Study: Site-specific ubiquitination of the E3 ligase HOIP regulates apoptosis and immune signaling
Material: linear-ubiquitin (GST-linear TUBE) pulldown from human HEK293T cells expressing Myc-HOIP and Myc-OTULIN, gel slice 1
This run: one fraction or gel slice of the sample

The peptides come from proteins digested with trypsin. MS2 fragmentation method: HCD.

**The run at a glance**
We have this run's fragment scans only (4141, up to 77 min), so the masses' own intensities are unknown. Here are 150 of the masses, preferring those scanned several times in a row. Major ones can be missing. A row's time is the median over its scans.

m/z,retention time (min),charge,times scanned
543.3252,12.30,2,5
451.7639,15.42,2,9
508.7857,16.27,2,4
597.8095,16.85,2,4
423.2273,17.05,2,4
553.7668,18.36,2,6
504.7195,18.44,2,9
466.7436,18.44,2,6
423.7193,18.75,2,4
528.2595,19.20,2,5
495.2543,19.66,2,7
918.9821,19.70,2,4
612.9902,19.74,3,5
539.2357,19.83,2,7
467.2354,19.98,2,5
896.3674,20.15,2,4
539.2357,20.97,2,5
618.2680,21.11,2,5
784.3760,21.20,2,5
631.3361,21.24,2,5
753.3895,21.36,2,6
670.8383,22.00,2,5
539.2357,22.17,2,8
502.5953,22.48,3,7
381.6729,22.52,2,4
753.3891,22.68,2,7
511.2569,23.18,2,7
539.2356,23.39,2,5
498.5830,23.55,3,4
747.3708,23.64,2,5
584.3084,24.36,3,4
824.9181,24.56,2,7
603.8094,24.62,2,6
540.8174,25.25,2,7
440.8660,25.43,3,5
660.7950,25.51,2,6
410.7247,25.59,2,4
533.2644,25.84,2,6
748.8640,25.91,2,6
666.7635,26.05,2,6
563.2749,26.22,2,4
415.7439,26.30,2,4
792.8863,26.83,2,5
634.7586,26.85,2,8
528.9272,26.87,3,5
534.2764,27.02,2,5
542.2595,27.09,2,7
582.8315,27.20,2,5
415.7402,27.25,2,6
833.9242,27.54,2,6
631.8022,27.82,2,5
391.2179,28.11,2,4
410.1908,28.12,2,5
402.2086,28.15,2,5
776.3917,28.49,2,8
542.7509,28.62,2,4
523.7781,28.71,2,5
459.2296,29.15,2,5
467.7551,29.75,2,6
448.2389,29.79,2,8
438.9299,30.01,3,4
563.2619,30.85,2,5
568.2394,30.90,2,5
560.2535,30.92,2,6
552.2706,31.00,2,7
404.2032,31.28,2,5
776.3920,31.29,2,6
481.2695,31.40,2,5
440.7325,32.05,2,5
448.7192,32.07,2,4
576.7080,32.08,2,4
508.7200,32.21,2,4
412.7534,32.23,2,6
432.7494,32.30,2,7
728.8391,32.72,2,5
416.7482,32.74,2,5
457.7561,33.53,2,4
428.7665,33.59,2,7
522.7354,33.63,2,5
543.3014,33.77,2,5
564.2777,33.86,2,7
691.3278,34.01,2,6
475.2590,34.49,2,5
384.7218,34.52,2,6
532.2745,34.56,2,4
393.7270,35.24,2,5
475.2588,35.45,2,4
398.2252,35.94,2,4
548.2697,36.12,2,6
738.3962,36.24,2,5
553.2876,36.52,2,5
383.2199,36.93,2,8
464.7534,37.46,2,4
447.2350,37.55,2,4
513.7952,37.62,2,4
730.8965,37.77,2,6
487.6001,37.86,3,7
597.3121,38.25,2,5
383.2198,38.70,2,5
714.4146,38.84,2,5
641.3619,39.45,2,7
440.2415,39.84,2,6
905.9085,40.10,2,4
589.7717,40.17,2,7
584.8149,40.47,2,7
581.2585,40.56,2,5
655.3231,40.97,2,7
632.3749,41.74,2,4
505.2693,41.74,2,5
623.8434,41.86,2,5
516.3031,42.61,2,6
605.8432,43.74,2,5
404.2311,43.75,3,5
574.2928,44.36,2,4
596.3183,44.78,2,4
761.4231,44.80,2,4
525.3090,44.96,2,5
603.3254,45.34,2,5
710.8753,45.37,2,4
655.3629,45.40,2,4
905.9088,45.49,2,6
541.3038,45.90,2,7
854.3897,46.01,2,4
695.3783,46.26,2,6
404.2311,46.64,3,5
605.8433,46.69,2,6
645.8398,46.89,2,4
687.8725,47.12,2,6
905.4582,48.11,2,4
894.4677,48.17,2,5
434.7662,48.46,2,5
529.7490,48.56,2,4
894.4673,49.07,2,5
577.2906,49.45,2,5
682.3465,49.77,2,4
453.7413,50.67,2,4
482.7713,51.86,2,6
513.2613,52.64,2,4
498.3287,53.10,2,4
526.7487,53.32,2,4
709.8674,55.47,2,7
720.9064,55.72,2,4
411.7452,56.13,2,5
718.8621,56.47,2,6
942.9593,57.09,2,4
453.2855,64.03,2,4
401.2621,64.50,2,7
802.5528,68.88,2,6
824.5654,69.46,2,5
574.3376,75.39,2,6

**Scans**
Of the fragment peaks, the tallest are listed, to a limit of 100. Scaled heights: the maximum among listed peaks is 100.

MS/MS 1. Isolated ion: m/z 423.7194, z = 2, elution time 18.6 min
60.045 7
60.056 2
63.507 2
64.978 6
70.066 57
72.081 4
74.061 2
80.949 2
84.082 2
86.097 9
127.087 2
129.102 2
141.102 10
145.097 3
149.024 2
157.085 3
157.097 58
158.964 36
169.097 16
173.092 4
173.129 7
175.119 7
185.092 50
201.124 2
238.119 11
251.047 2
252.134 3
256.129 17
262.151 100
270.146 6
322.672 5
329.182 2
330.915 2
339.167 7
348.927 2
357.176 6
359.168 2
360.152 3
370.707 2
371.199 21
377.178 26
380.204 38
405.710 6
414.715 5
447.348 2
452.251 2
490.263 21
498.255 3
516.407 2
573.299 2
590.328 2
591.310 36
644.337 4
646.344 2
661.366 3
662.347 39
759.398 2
Likeliest peptide: SPAIDSTR (probable)
From: RB1-inducible coiled-coil protein 1 (RB1CC1, Q8TDY2)
Fragment matches: 60.045 -> a1 | 70.066 -> P immonium | 74.061 -> T immonium | 86.097 -> L/I immonium | 141.102 -> PA-CO internal | 157.097 -> a2 | 169.097 -> PA internal | 175.119 -> y1 | 185.092 -> b2 | 238.119 -> b3-H2O | 256.129 -> b3 | 322.672 -> y6-H2O 2+ | 371.199 -> y7-H2O 2+ | 380.204 -> y7 2+ | 414.715 -> prec-H2O 2+ | 573.299 -> y5-H2O | 591.310 -> y5 | 644.337 -> y6-H2O | 662.347 -> y6 | 759.398 -> y7

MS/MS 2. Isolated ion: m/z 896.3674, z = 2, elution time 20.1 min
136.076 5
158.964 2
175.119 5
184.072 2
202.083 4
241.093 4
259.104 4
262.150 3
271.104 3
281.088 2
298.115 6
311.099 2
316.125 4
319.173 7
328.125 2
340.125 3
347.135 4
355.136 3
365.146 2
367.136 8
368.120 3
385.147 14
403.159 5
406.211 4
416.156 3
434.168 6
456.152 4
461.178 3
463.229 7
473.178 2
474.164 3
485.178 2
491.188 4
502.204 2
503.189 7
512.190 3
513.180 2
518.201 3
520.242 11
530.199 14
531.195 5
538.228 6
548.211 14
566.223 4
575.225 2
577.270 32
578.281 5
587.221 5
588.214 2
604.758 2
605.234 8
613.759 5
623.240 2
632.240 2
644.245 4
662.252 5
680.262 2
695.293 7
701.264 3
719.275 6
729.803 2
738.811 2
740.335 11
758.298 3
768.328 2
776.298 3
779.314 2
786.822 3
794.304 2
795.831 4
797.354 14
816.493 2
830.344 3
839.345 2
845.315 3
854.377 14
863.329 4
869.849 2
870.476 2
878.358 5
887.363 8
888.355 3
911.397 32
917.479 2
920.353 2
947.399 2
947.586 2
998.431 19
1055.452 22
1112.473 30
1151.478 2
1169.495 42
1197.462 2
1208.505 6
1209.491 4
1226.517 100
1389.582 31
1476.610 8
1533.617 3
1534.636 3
Likeliest peptide: GGSGGSYGGGGSGGGYGGGSGSR (secure)
From: Keratin, type I cytoskeletal 9 (KRT9, P35527) (or a close relative), a common contaminant
Fragment matches: 136.076 -> Y immonium | 175.119 -> y1 | 184.072 -> b3-H2O | 202.083 -> b3 | 241.093 -> b4-H2O | 259.104 -> b4 | 262.150 -> y2 | 298.115 -> b5-H2O | 316.125 -> b5 | 319.173 -> y3 | 365.146 -> GGSY internal | 385.147 -> b6-H2O | 403.159 -> b6 | 463.229 -> y5 | 538.228 -> a7 | 548.211 -> b7-H2O | 566.223 -> b7 | 577.270 -> y7 | 604.758 -> y16-H2O 2+ | 605.234 -> b8-H2O | 613.759 -> y16 2+ | 623.240 -> b8 | 662.252 -> b9-H2O | 680.262 -> b9 | 695.293 -> y17 2+ | 719.275 -> b10-H2O | 729.803 -> y18-H2O 2+ | 738.811 -> y18 2+ | 740.335 -> y8 | 776.298 -> b11-H2O | 786.822 -> y20-H2O 2+ | 794.304 -> b11 | 795.831 -> y20 2+ | 797.354 -> y9 | 830.344 -> y21-H2O 2+ | 839.345 -> y21 2+ | 854.377 -> y10 | 863.329 -> b12-H2O | 887.363 -> prec-H2O 2+ | 911.397 -> y11 | 920.353 -> b13-H2O | 998.431 -> y12 | 1055.452 -> y13 | 1112.473 -> y14 | 1151.478 -> y15-H2O | 1169.495 -> y15 | 1197.462 -> b16-H2O | 1208.505 -> y16-H2O | 1209.491 -> y16-NH3 | 1226.517 -> y16 | 1389.582 -> y17 | 1476.610 -> y18

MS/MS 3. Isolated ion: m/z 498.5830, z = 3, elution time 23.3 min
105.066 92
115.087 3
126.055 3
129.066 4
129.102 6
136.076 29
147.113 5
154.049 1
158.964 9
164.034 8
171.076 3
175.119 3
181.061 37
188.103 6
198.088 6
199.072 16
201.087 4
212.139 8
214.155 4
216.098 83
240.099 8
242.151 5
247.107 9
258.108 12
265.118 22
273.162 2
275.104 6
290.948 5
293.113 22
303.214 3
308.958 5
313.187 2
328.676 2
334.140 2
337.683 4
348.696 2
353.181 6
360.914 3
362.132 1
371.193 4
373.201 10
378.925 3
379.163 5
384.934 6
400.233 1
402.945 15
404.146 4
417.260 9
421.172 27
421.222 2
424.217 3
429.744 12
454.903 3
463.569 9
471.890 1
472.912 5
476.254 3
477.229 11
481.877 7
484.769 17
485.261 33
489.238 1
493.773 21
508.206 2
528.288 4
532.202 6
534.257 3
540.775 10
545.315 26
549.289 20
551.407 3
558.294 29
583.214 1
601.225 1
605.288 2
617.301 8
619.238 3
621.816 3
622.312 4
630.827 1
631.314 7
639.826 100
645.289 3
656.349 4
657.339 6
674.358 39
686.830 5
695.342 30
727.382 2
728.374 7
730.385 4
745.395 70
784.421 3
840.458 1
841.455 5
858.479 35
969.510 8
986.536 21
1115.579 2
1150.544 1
Likeliest peptide: SQYEQLAEQNRK (secure)
From: Keratin, type I cytoskeletal 10 (KRT10, P13645) (or a close relative), a common contaminant
Fragment matches: 129.102 -> y1-H2O | 136.076 -> Y immonium | 147.113 -> y1 | 188.103 -> a2 | 198.088 -> b2-H2O | 199.072 -> b2-NH3 | 201.087 -> AE internal | 214.155 -> QL-CO internal | 216.098 -> b2 | 240.099 -> EQ-H2O internal | 242.151 -> QL internal | 258.108 -> EQ internal | 265.118 -> YE-CO internal | 273.162 -> y4 2+ | 275.104 -> YE-H2O internal | 293.113 -> YE internal | 303.214 -> y2 | 313.187 -> QLA internal | 328.676 -> y5-H2O 2+ | 337.683 -> y5 2+ | 353.181 -> EQL-H2O internal | 362.132 -> b3-NH3 | 371.193 -> EQL internal | 373.201 -> y6 2+ | 379.163 -> b3 | 400.233 -> y3-NH3 | 417.260 -> y3 | 421.172 -> QYE internal | 429.744 -> y7 2+ | 484.769 -> y8-H2O 2+ | 485.261 -> y8-NH3 2+ | 493.773 -> y8 2+ | 508.206 -> b4 | 528.288 -> y4-NH3 | 534.257 -> YEQL internal | 545.315 -> y4 | 549.289 -> y9-H2O 2+ | 558.294 -> y9 2+ | 619.238 -> b5-NH3 | 630.827 -> y10-H2O 2+ | 631.314 -> y10-NH3 2+ | 639.826 -> y10 2+ | 656.349 -> y5-H2O | 674.358 -> y5 | 695.342 -> y11-NH3 2+ | 727.382 -> y6-H2O | 728.374 -> y6-NH3 | 745.395 -> y6 | 841.455 -> y7-NH3 | 858.479 -> y7 | 969.510 -> y8-NH3 | 986.536 -> y8 | 1115.579 -> y9

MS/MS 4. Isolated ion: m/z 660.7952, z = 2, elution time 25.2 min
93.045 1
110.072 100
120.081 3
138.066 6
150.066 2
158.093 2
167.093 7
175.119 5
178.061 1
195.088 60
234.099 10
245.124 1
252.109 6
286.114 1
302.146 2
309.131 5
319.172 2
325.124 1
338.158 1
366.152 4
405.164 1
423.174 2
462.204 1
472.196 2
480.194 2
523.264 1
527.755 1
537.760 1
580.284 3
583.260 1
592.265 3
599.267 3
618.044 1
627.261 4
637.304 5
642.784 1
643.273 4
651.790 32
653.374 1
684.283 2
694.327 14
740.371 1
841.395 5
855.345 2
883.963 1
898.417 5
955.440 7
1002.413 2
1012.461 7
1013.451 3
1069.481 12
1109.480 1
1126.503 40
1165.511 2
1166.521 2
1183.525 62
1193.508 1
Likeliest peptide: HGGGGGGFGGGGFGSR (secure)
From: Keratin, type II cytoskeletal 2 epidermal (KRT2, P35908) (or a close relative), a common contaminant
Fragment matches: 110.072 -> H immonium | 120.081 -> F immonium | 158.093 -> y1-NH3 | 167.093 -> a2 | 175.119 -> y1 | 195.088 -> b2 | 234.099 -> b3-H2O | 245.124 -> y2-NH3 | 252.109 -> b3 | 302.146 -> y3-NH3 | 309.131 -> b4 | 319.172 -> y3 | 338.158 -> a5 | 366.152 -> b5 | 405.164 -> b6-H2O | 423.174 -> b6 | 480.194 -> b7 | 523.264 -> y5 | 580.284 -> y6 | 583.260 -> y15-H2O 2+ | 592.265 -> y15 2+ | 599.267 -> a8 | 627.261 -> b8 | 637.304 -> y7 | 651.790 -> prec-H2O 2+ | 684.283 -> b9 | 694.327 -> y8 | 841.395 -> y9 | 855.345 -> b12 | 898.417 -> y10 | 955.440 -> y11 | 1002.413 -> b13 | 1012.461 -> y12 | 1069.481 -> y13 | 1109.480 -> y14-NH3 | 1126.503 -> y14 | 1165.511 -> y15-H2O | 1166.521 -> y15-H2O iso1 | 1183.525 -> y15

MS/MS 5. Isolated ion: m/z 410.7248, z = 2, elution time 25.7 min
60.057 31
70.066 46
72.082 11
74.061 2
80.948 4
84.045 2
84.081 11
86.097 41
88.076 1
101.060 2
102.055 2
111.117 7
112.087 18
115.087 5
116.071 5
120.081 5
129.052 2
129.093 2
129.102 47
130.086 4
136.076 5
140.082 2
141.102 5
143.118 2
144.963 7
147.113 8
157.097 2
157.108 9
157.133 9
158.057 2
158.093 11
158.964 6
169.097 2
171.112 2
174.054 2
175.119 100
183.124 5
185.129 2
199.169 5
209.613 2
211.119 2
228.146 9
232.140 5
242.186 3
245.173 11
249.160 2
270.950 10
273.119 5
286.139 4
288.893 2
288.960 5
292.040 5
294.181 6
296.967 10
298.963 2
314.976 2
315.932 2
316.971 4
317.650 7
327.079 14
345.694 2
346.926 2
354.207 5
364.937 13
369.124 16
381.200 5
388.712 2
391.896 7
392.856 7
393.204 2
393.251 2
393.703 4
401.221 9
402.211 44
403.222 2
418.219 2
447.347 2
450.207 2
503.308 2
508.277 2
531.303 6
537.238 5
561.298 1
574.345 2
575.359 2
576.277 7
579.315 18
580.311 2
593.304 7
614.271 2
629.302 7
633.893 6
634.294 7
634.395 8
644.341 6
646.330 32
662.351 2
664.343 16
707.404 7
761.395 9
Likeliest peptide: RASSPFR (favoured)
From: Nucleolar and coiled-body phosphoprotein 1 (NOLC1, Q14978), if the peptide is right
Fragment matches: 70.066 -> P immonium | 112.087 -> R-NH3 immonium | 120.081 -> F immonium | 157.108 -> y1-H2O | 158.093 -> y1-NH3 | 175.119 -> y1 | 211.119 -> b2-NH3 | 228.146 -> b2 | 402.211 -> b4 | 576.277 -> y5-NH3 | 593.304 -> y5 | 629.302 -> b6-NH3 | 646.330 -> b6 | 664.343 -> y6

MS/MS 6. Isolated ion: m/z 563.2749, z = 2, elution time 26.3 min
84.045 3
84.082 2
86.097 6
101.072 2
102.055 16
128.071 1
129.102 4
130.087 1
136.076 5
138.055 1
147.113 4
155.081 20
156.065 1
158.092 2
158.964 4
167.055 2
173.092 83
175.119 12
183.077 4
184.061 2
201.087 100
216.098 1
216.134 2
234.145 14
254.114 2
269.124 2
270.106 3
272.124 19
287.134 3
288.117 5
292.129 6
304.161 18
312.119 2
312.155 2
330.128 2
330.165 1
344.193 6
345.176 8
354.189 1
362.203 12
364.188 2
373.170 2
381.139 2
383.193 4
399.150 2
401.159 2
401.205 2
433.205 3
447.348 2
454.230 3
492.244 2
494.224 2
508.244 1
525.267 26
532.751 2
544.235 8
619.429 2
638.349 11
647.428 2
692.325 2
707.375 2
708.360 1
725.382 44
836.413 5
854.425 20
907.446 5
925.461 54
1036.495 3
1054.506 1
Likeliest peptide: AEAESLYQSK (secure)
From: Keratin, type II cytoskeletal 1 (KRT1, P04264) (or a close relative), a common contaminant
Fragment matches: 84.045 -> E-H2O immonium | 84.082 -> K-NH3 immonium | 86.097 -> L/I immonium | 101.072 -> Q immonium | 102.055 -> E immonium | 129.102 -> y1-H2O | 130.087 -> y1-NH3 | 136.076 -> Y immonium | 147.113 -> y1 | 173.092 -> a2 | 183.077 -> b2-H2O | 201.087 -> b2 | 216.098 -> QS internal | 216.134 -> y2-H2O | 234.145 -> y2 | 254.114 -> b3-H2O | 270.106 -> AES-H2O internal | 272.124 -> b3 | 288.117 -> AES internal | 292.129 -> YQ internal | 312.119 -> EAE-H2O internal | 312.155 -> ESL-H2O internal | 330.128 -> EAE internal | 330.165 -> ESL internal | 344.193 -> y3-H2O | 345.176 -> y3-NH3 | 354.189 -> y6-H2O 2+ | 362.203 -> y3 | 364.188 -> SLY internal | 401.205 -> AESL internal | 454.230 -> y8-H2O 2+ | 492.244 -> SLYQ internal | 508.244 -> y4-NH3 | 525.267 -> y4 | 638.349 -> y5 | 707.375 -> y6-H2O | 708.360 -> y6-NH3 | 725.382 -> y6 | 836.413 -> y7-H2O | 854.425 -> y7 | 907.446 -> y8-H2O | 925.461 -> y8 | 1036.495 -> y9-H2O | 1054.506 -> y9

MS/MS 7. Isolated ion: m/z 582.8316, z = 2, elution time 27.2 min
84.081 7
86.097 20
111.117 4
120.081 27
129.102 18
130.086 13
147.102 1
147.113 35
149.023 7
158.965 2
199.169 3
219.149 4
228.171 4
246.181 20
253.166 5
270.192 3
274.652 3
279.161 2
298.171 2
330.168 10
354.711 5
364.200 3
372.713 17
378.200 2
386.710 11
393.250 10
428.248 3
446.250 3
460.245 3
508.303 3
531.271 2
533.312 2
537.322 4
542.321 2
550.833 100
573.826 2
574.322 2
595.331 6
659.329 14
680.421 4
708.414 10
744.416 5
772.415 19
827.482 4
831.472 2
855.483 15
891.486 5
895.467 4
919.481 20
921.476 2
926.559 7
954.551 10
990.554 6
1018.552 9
Likeliest peptide: LRGGM(+15.99)QIFVK (secure)
From: Polyubiquitin-C (UBC, P0CG48) (or a close relative)
Fragment matches: 84.081 -> K-NH3 immonium | 86.097 -> L/I immonium | 120.081 -> F immonium | 129.102 -> y1-H2O | 130.086 -> y1-NH3 | 147.113 -> y1 | 228.171 -> y2-H2O | 246.181 -> y2 | 253.166 -> b2-NH3 | 270.192 -> b2 | 330.168 -> b6 2+ | 378.200 -> b7-NH3 2+ | 386.710 -> b7 2+ | 393.250 -> y3 | 460.245 -> b8 2+ | 531.271 -> b5 | 550.833 -> prec-CH4SO 2+ | 573.826 -> prec-H2O 2+ | 574.322 -> prec-NH3 2+ | 595.331 -> b6-CH4SO | 659.329 -> b6 | 708.414 -> b7-CH4SO | 744.416 -> a7 | 772.415 -> b7 | 831.472 -> y8-CH4SO | 855.483 -> b8-CH4SO | 891.486 -> a8 | 895.467 -> y8 | 919.481 -> b8 | 954.551 -> b9-CH4SO | 990.554 -> a9 | 1018.552 -> b9

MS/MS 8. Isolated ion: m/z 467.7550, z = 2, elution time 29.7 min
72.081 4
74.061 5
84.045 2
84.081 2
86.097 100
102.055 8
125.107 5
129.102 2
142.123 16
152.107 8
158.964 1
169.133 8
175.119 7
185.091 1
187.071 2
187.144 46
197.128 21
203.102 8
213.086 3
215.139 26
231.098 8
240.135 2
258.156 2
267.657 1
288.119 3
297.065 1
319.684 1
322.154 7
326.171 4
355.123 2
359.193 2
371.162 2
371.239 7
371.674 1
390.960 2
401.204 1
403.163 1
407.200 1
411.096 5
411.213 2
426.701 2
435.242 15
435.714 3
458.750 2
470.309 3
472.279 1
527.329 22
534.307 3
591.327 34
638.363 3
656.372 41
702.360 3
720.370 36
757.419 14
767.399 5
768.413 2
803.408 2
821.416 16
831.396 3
Likeliest peptide: LTEGVLM(+15.99)R (secure)
From: E3 ubiquitin-protein ligase RNF31 (RNF31, Q96EP0)
Fragment matches: 72.081 -> V immonium | 74.061 -> T immonium | 84.045 -> E-H2O immonium | 86.097 -> L/I immonium | 102.055 -> E immonium | 175.119 -> y1 | 187.071 -> EG internal | 187.144 -> a2 | 197.128 -> b2-H2O | 203.102 -> TE-CO internal | 213.086 -> TE-H2O internal | 215.139 -> b2 | 231.098 -> TE internal | 258.156 -> y2-CH4SO | 267.657 -> y4 2+ | 288.119 -> TEG internal | 322.154 -> y2 | 326.171 -> b3-H2O | 371.239 -> y3-CH4SO | 401.204 -> b4 | 411.213 -> y7 2+ | 435.242 -> y3 | 458.750 -> prec-H2O 2+ | 470.309 -> y4-CH4SO | 527.329 -> y5-CH4SO | 534.307 -> y4 | 591.327 -> y5 | 656.372 -> y6-CH4SO | 702.360 -> y6-H2O | 720.370 -> y6 | 757.419 -> y7-CH4SO | 803.408 -> y7-H2O | 821.416 -> y7

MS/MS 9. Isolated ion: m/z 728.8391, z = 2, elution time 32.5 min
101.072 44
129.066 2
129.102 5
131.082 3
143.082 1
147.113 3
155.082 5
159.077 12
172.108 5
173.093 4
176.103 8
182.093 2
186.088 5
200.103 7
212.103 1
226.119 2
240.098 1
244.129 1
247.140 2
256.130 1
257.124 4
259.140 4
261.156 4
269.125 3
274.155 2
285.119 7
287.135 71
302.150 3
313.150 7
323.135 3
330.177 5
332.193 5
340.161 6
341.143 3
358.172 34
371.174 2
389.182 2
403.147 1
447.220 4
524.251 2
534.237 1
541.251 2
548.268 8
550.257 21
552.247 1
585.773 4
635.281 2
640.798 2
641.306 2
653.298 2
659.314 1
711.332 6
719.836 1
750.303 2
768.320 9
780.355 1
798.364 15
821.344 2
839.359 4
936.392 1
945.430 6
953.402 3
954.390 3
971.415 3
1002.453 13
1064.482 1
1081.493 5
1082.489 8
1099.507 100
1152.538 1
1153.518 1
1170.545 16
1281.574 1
Likeliest peptide: TGQAPGFSYTDANK (secure)
From: Cytochrome c (CYCS, P62894, Bos taurus), a common contaminant
Fragment matches: 101.072 -> Q immonium | 129.102 -> y1-H2O | 131.082 -> a2 | 147.113 -> y1 | 155.082 -> PG internal | 159.077 -> b2 | 172.108 -> QA-CO internal | 186.088 -> GQ internal | 200.103 -> QA internal | 226.119 -> APG internal | 244.129 -> y2-NH3 | 257.124 -> GQA internal | 259.140 -> a3 | 261.156 -> y2 | 269.125 -> b3-H2O | 287.135 -> b3 | 302.150 -> PGF internal | 330.177 -> a4 | 332.193 -> y3 | 340.161 -> b4-H2O | 341.143 -> b4-NH3 | 358.172 -> b4 | 389.182 -> PGFS internal | 447.220 -> y4 | 541.251 -> y10-H2O 2+ | 548.268 -> y5 | 550.257 -> y10 2+ | 552.247 -> PGFSY internal | 585.773 -> y11 2+ | 640.798 -> y12-H2O 2+ | 641.306 -> b7-H2O | 653.298 -> PGFSYT internal | 659.314 -> b7 | 711.332 -> y6 | 719.836 -> prec-H2O 2+ | 780.355 -> y7-H2O | 798.364 -> y7 | 945.430 -> y8 | 1002.453 -> y9 | 1081.493 -> y10-H2O | 1082.489 -> y10-NH3 | 1099.507 -> y10 | 1152.538 -> y11-H2O | 1153.518 -> y11-NH3 | 1170.545 -> y11 | 1281.574 -> y12-NH3

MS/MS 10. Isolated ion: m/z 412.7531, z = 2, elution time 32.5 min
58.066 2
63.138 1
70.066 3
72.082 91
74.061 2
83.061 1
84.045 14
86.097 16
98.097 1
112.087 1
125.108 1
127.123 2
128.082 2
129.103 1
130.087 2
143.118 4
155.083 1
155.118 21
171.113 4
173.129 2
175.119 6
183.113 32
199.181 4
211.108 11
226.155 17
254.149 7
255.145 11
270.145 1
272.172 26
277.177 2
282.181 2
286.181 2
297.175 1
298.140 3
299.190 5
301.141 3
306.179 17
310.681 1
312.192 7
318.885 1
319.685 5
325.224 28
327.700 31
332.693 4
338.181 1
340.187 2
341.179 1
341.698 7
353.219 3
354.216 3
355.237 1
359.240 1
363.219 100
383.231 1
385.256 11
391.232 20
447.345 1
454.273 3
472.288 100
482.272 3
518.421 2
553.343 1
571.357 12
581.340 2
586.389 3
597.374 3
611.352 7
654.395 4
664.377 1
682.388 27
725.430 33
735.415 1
Likeliest peptide: VAT(-18.01)VSLPR (probable)
From: Trypsin (P00761, Sus scrofa), a common contaminant
Fragment matches: 70.066 -> P immonium | 72.082 -> V immonium | 86.097 -> L/I immonium | 112.087 -> R-NH3 immonium | 143.118 -> a2 | 155.083 -> AT(-18.01) internal | 155.118 -> T(-18.01)V-CO internal | 171.113 -> b2 | 175.119 -> y1 | 183.113 -> T(-18.01)V internal | 226.155 -> a3 | 254.149 -> b3 | 255.145 -> y2-NH3 | 270.145 -> T(-18.01)VS internal | 272.172 -> y2 | 277.177 -> y5-H2O 2+ | 286.181 -> y5 2+ | 325.224 -> a4 | 327.700 -> y6 2+ | 353.219 -> b4 | 354.216 -> y7-H2O 2+ | 363.219 -> y7 2+ | 383.231 -> T(-18.01)VSL internal | 385.256 -> y3 | 454.273 -> y4-H2O | 472.288 -> y4 | 571.357 -> y5 | 654.395 -> y6 | 725.430 -> y7

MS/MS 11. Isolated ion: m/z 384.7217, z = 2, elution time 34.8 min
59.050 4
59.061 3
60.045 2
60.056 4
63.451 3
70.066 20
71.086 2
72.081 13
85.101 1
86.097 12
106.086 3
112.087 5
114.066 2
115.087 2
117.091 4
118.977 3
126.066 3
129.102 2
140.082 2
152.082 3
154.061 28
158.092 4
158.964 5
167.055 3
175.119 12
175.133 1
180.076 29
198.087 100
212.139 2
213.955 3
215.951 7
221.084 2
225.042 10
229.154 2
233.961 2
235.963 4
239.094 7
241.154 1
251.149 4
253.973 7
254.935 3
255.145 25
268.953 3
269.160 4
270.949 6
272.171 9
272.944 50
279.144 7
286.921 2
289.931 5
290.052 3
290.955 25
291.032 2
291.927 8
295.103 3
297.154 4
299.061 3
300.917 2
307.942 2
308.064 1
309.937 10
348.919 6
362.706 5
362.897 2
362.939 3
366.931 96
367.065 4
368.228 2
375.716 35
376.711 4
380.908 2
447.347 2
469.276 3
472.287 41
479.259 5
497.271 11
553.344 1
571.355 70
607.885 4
Likeliest peptide: APQSIPR (uncertain)
From: Autophagy-related protein 9A (ATG9A, Q7Z3C6), if the peptide is right
Fragment matches: 60.045 -> S immonium | 70.066 -> P immonium | 86.097 -> L/I immonium | 112.087 -> R-NH3 immonium | 158.092 -> y1-NH3 | 175.119 -> y1 | 255.145 -> y2-NH3 | 269.160 -> a3 | 272.171 -> y2 | 279.144 -> b3-H2O | 297.154 -> b3 | 368.228 -> y3-NH3 | 375.716 -> prec-H2O 2+ | 469.276 -> a5 | 472.287 -> y4 | 479.259 -> b5-H2O | 497.271 -> b5

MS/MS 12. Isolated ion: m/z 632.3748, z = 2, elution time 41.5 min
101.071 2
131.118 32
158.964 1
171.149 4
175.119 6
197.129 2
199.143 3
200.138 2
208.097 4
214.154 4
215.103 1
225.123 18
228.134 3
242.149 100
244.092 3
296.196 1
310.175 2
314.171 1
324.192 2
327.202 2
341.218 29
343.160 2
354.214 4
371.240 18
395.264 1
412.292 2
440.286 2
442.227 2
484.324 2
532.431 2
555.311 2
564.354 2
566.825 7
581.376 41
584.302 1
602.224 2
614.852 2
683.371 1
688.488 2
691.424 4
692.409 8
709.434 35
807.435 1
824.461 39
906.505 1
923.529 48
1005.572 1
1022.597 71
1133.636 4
Likeliest peptide: LQVVDQPLPVR (secure)
From: Fatty acid synthase (FASN, P49327)
Fragment matches: 101.071 -> Q immonium | 171.149 -> VV-CO internal | 175.119 -> y1 | 197.129 -> PV internal | 199.143 -> VV internal | 200.138 -> QV-CO internal | 214.154 -> a2 | 215.103 -> VD internal | 225.123 -> b2-NH3 | 228.134 -> QV internal | 242.149 -> b2 | 244.092 -> DQ internal | 314.171 -> VVD internal | 324.192 -> b3-NH3 | 327.202 -> QVV internal | 341.218 -> b3 | 343.160 -> VDQ internal | 354.214 -> y3-NH3 | 371.240 -> y3 | 412.292 -> a4 | 440.286 -> b4 | 442.227 -> QVVD internal | 484.324 -> y4 | 555.311 -> b5 | 564.354 -> y5-NH3 | 566.825 -> y10-H2O 2+ | 581.376 -> y5 | 683.371 -> b6 | 692.409 -> y6-NH3 | 709.434 -> y6 | 807.435 -> y7-NH3 | 824.461 -> y7 | 906.505 -> y8-NH3 | 923.529 -> y8 | 1005.572 -> y9-NH3 | 1022.597 -> y9 | 1133.636 -> y10-NH3

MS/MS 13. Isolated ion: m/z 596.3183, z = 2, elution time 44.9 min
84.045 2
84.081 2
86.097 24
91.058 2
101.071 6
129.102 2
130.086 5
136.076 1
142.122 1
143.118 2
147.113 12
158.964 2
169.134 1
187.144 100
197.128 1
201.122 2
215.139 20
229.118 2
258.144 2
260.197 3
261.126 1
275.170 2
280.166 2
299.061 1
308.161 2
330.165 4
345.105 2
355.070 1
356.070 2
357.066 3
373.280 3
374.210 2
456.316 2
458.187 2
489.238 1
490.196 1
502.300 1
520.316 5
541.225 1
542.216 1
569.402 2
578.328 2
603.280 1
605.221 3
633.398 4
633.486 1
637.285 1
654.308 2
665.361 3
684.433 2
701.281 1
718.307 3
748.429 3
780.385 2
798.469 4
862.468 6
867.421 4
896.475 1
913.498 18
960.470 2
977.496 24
Likeliest peptide: TLN(+0.98)NDIM(+15.99)LIK (secure)
From: Serine protease 1 (PRSS1, P07477)
Fragment matches: 84.081 -> K-NH3 immonium | 86.097 -> L/I immonium | 129.102 -> y1-H2O | 130.086 -> y1-NH3 | 147.113 -> y1 | 187.144 -> a2 | 197.128 -> b2-H2O | 201.122 -> LN(+0.98)-CO internal | 215.139 -> b2 | 229.118 -> LN(+0.98) internal | 260.197 -> y2 | 261.126 -> IM(+15.99) internal | 330.165 -> b3 | 345.105 -> N(+0.98)ND internal | 373.280 -> y3 | 374.210 -> IM(+15.99)L internal | 456.316 -> y4-CH4SO | 458.187 -> LN(+0.98)ND internal | 489.238 -> DIM(+15.99)L internal | 490.196 -> NDIM(+15.99) internal | 520.316 -> y4 | 541.225 -> b5-H2O | 569.402 -> y5-CH4SO | 633.398 -> y5 | 654.308 -> b6-H2O | 684.433 -> y6-CH4SO | 748.429 -> y6 | 798.469 -> y7-CH4SO | 862.468 -> y7 | 913.498 -> y8-CH4SO | 960.470 -> y8-NH3 | 977.496 -> y8

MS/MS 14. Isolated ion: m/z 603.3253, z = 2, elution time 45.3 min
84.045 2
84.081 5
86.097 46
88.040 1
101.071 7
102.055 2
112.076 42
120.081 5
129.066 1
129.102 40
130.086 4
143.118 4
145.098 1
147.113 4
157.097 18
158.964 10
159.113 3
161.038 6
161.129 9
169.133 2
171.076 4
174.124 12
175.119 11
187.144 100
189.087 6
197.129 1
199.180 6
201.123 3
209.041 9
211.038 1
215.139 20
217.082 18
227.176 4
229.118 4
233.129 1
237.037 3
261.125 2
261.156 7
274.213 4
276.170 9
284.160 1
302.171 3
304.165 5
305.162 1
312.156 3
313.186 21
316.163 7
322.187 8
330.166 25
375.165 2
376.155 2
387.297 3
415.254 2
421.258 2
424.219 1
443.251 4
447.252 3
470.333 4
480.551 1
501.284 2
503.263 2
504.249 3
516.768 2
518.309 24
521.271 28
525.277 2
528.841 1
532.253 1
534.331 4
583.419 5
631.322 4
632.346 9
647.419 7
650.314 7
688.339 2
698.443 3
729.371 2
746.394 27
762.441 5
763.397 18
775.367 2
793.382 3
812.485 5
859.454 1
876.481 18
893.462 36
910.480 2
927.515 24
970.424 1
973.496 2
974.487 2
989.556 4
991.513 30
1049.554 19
Likeliest peptide: TDLLLEPYNK (secure)
From: Myosin-9 (MYH9, P35579)
Fragment matches: 84.045 -> E-H2O immonium | 84.081 -> K-NH3 immonium | 86.097 -> L/I immonium | 88.040 -> D immonium | 102.055 -> E immonium | 129.102 -> y1-H2O | 130.086 -> y1-NH3 | 147.113 -> y1 | 189.087 -> a2 | 217.082 -> b2 | 261.156 -> y2 | 302.171 -> a3 | 312.156 -> b3-H2O | 330.166 -> b3 | 375.165 -> PYN internal | 415.254 -> a4 | 424.219 -> y3 | 443.251 -> b4 | 503.263 -> y4-H2O | 504.249 -> y4-NH3 | 521.271 -> y4 | 650.314 -> y5 | 763.397 -> y6 | 859.454 -> y7-NH3 | 876.481 -> y7

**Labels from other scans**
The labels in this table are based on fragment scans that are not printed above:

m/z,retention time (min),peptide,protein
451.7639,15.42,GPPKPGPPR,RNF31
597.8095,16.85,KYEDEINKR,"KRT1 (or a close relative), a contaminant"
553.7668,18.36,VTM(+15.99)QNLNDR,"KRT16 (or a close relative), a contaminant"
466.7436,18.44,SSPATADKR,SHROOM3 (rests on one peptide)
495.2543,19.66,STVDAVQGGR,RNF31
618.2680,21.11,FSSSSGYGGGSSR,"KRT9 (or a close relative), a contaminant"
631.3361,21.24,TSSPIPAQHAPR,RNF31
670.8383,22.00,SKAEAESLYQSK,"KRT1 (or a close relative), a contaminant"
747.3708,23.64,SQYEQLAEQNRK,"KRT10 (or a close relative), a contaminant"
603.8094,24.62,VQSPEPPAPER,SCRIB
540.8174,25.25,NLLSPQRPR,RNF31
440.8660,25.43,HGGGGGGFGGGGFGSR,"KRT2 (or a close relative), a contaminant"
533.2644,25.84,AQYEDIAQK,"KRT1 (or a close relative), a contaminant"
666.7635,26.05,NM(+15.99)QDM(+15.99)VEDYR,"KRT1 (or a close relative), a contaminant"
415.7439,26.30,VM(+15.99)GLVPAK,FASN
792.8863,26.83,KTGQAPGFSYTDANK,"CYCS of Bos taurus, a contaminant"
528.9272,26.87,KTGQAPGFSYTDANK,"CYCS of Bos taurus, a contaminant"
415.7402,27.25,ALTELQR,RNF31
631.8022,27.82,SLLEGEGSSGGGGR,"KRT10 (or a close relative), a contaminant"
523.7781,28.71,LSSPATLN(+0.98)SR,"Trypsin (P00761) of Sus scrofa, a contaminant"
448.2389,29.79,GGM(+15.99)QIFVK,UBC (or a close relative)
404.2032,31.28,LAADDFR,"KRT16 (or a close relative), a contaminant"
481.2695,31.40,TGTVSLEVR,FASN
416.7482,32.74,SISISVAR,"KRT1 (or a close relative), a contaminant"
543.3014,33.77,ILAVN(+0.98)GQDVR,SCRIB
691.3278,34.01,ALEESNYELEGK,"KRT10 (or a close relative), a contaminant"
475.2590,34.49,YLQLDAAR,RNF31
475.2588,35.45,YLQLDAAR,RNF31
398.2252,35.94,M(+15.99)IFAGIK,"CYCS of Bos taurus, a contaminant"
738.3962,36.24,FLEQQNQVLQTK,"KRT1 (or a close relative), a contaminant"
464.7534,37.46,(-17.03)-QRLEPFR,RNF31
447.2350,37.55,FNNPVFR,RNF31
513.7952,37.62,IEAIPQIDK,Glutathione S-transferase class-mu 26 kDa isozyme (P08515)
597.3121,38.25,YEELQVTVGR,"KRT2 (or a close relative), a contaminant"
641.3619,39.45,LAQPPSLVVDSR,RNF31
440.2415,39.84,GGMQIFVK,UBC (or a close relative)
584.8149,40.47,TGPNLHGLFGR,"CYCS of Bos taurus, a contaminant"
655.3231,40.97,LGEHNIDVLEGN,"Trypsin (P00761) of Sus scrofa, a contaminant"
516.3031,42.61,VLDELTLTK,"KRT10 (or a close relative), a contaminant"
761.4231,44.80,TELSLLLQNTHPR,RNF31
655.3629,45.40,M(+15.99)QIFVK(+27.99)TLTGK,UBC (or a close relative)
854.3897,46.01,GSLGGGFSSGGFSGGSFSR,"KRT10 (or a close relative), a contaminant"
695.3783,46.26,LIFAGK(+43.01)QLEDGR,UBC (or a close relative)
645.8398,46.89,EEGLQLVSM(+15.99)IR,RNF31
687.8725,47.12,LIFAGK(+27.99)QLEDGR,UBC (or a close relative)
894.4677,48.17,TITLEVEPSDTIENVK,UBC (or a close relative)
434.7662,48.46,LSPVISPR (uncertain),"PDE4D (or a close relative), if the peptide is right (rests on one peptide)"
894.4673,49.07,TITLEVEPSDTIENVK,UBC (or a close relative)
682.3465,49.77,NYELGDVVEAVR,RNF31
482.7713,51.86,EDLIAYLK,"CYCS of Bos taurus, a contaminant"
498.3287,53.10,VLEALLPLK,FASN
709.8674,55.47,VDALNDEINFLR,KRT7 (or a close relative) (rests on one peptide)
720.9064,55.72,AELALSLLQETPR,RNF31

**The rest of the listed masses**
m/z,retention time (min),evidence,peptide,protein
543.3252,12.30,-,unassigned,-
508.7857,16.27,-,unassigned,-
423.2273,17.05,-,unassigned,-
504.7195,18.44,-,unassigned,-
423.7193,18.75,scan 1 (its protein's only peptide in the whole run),SPAIDSTR,RB1CC1 (rests on one peptide)
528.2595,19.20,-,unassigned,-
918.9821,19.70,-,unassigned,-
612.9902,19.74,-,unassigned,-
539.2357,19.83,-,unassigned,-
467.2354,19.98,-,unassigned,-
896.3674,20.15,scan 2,GGSGGSYGGGGSGGGYGGGSGSR,"KRT9 (or a close relative), a contaminant"
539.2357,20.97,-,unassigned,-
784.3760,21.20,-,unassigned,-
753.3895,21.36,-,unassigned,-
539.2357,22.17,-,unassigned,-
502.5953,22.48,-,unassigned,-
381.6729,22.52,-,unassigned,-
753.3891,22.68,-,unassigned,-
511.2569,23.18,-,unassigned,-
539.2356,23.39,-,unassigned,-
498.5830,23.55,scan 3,SQYEQLAEQNRK,"KRT10 (or a close relative), a contaminant"
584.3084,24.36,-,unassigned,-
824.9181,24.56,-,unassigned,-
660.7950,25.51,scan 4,HGGGGGGFGGGGFGSR,"KRT2 (or a close relative), a contaminant"
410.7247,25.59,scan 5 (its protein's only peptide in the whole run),RASSPFR (uncertain),"NOLC1, if the peptide is right (rests on one peptide)"
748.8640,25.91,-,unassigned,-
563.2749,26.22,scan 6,AEAESLYQSK,"KRT1 (or a close relative), a contaminant"
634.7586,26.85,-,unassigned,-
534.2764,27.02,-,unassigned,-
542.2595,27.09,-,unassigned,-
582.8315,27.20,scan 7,LRGGM(+15.99)QIFVK,UBC (or a close relative)
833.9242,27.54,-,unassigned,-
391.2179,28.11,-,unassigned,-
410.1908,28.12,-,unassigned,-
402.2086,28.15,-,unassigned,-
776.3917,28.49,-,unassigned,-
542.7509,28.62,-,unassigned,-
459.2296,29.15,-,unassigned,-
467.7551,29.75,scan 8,LTEGVLM(+15.99)R,RNF31
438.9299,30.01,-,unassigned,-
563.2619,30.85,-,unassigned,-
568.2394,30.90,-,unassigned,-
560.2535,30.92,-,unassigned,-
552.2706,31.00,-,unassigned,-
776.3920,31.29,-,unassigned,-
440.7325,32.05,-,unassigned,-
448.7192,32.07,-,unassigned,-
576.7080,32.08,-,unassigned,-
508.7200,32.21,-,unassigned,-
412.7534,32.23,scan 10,VAT(-18.01)VSLPR,"Trypsin (P00761) of Sus scrofa, a contaminant"
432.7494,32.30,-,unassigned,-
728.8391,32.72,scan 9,TGQAPGFSYTDANK,"CYCS of Bos taurus, a contaminant"
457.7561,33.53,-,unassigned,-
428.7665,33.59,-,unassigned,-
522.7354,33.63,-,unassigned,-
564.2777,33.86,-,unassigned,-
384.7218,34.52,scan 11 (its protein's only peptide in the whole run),APQSIPR (only a guess),"ATG9A, if the peptide is right (rests on one peptide)"
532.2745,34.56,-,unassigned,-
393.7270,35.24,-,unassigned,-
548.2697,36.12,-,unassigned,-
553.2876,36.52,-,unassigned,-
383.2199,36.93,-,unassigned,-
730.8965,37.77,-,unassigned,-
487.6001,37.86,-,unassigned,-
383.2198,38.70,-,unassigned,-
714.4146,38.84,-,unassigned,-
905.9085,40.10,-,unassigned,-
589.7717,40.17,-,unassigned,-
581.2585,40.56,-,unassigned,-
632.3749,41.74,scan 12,LQVVDQPLPVR,FASN
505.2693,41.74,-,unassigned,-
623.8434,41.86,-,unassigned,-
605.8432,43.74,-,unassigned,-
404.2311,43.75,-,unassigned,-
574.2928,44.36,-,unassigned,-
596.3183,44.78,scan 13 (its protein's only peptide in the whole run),TLN(+0.98)NDIM(+15.99)LIK,PRSS1 (rests on one peptide)
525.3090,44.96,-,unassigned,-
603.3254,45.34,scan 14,TDLLLEPYNK,MYH9
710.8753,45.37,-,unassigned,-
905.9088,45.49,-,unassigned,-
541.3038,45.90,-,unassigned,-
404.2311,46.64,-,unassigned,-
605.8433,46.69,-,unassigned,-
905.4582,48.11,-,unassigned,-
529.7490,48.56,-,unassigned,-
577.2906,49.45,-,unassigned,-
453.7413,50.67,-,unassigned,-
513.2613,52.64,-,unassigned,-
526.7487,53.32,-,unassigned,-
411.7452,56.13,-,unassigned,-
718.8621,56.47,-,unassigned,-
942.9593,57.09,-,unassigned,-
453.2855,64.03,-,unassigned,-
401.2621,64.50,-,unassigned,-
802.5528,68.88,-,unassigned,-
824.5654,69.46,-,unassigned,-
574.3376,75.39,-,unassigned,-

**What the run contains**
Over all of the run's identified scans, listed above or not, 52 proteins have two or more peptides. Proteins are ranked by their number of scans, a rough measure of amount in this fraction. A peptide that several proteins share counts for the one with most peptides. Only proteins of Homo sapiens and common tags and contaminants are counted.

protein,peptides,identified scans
"Trypsin (P00761, Sus scrofa), a common contaminant",8,294
"Polyubiquitin-C (UBC, P0CG48) (or a close relative)",14,281
"E3 ubiquitin-protein ligase RNF31 (RNF31, Q96EP0)",44,199
"Fatty acid synthase (FASN, P49327)",53,148
"Keratin, type II cytoskeletal 1 (KRT1, P04264), a common contaminant",28,103
"Keratin, type I cytoskeletal 10 (KRT10, P13645), a common contaminant",25,101
"Protein scribble homolog (SCRIB, Q14160)",33,74
"Keratin, type II cytoskeletal 2 epidermal (KRT2, P35908), a common contaminant",25,73
"Keratin, type I cytoskeletal 9 (KRT9, P35527), a common contaminant",14,57
"Cytochrome c (CYCS, P62894, Bos taurus), a common contaminant",8,53
"Multifunctional protein CAD (CAD, P27708)",31,52
"Stalled ribosome sensor GCN1 (GCN1, Q92616)",29,35
"TNFAIP3-interacting protein 1 (TNIP1, Q15025)",4,33
"Myosin-10 (MYH10, P35580)",23,32
"Desmoplakin (DSP, P15924)",26,29
"Pre-mRNA-processing-splicing factor 8 (PRPF8, Q6P2Q9)",21,26
"U5 small nuclear ribonucleoprotein 200 kDa helicase (SNRNP200, O75643)",21,26
"Keratin, type I cytoskeletal 16 (KRT16, P08779) (or a close relative), a common contaminant",8,26
"Myosin-9 (MYH9, P35579)",16,22
"CCR4-NOT transcription complex subunit 1 (CNOT1, A5YKK6)",17,21
"Glutathione S-transferase class-mu 26 kDa isozyme (P08515, Schistosoma japonicum)",7,19
"Keratin, type II cytoskeletal 5 (KRT5, P13647), a common contaminant",10,14
"Acetyl-CoA carboxylase 1 (ACACA, Q13085)",11,11
"Eukaryotic translation initiation factor 4 gamma 1 (EIF4G1, Q04637)",9,11
"Hornerin (HRNR, Q86YZ3), a common contaminant",5,11
"Ubiquitin carboxyl-terminal hydrolase 9X (USP9X, Q93008)",8,8
"Dedicator of cytokinesis protein 7 (DOCK7, Q96N67)",7,7
"Actin, cytoplasmic 2 (ACTG1, P63261) (or a close relative)",6,7
"Ubiquitin thioesterase otulin (OTULIN, Q96BN8)",5,7
"Activating signal cointegrator 1 complex subunit 3 (ASCC3, Q8N3C0)",5,5
"Albumin (ALB, P02769, Bos taurus), a common contaminant",4,5
"Histone H4 (H4C1, P62805)",2,5
"Dermcidin (DCD, P81605), a common contaminant",2,5
"Cytoskeleton-associated protein 5 (CKAP5, Q14008)",4,4
"Heat shock protein HSP 90-beta (HSP90AB1, P08238) (or a close relative)",4,4
"E3 ubiquitin-protein ligase HECTD1 (HECTD1, Q9ULT8)",4,4
"Heat shock 70 kDa protein 1A (HSPA1A, P0DMV8) (or a close relative)",4,4
"Alpha-enolase (ENO1, P06733)",3,4
"Keratin, type I cytoskeletal 14 (KRT14, P02533), a common contaminant",2,4
"Keratin, type II cytoskeletal 6B (KRT6B, P04259) (or a close relative), a common contaminant",2,3
"Enolase 1 (ENO1, P00924, Saccharomyces cerevisiae), a common contaminant",2,3
"Afadin (AFDN, P55196)",2,2
"Unconventional myosin-IXb (MYO9B, Q13459)",2,2
"Calmodulin-like protein 5 (CALML5, Q9NZT1), a common contaminant",2,2
"Lysozyme C (LYZ, P61626)",2,2
"Junction plakoglobin (JUP, P14923)",2,2
"Ubiquitin carboxyl-terminal hydrolase 24 (USP24, Q9UPU5)",2,2
"Cystatin-A (CSTA, P01040)",2,2
"Tyrosine-protein phosphatase non-receptor type 13 (PTPN13, Q12923)",2,2
"Annexin A2 (ANXA2, P07355) (or a close relative)",2,2
"Chromodomain-helicase-DNA-binding protein 4 (CHD4, Q14839)",2,2
"1-phosphatidylinositol 3-phosphate 5-kinase (PIKFYVE, Q9Y2I7)",2,2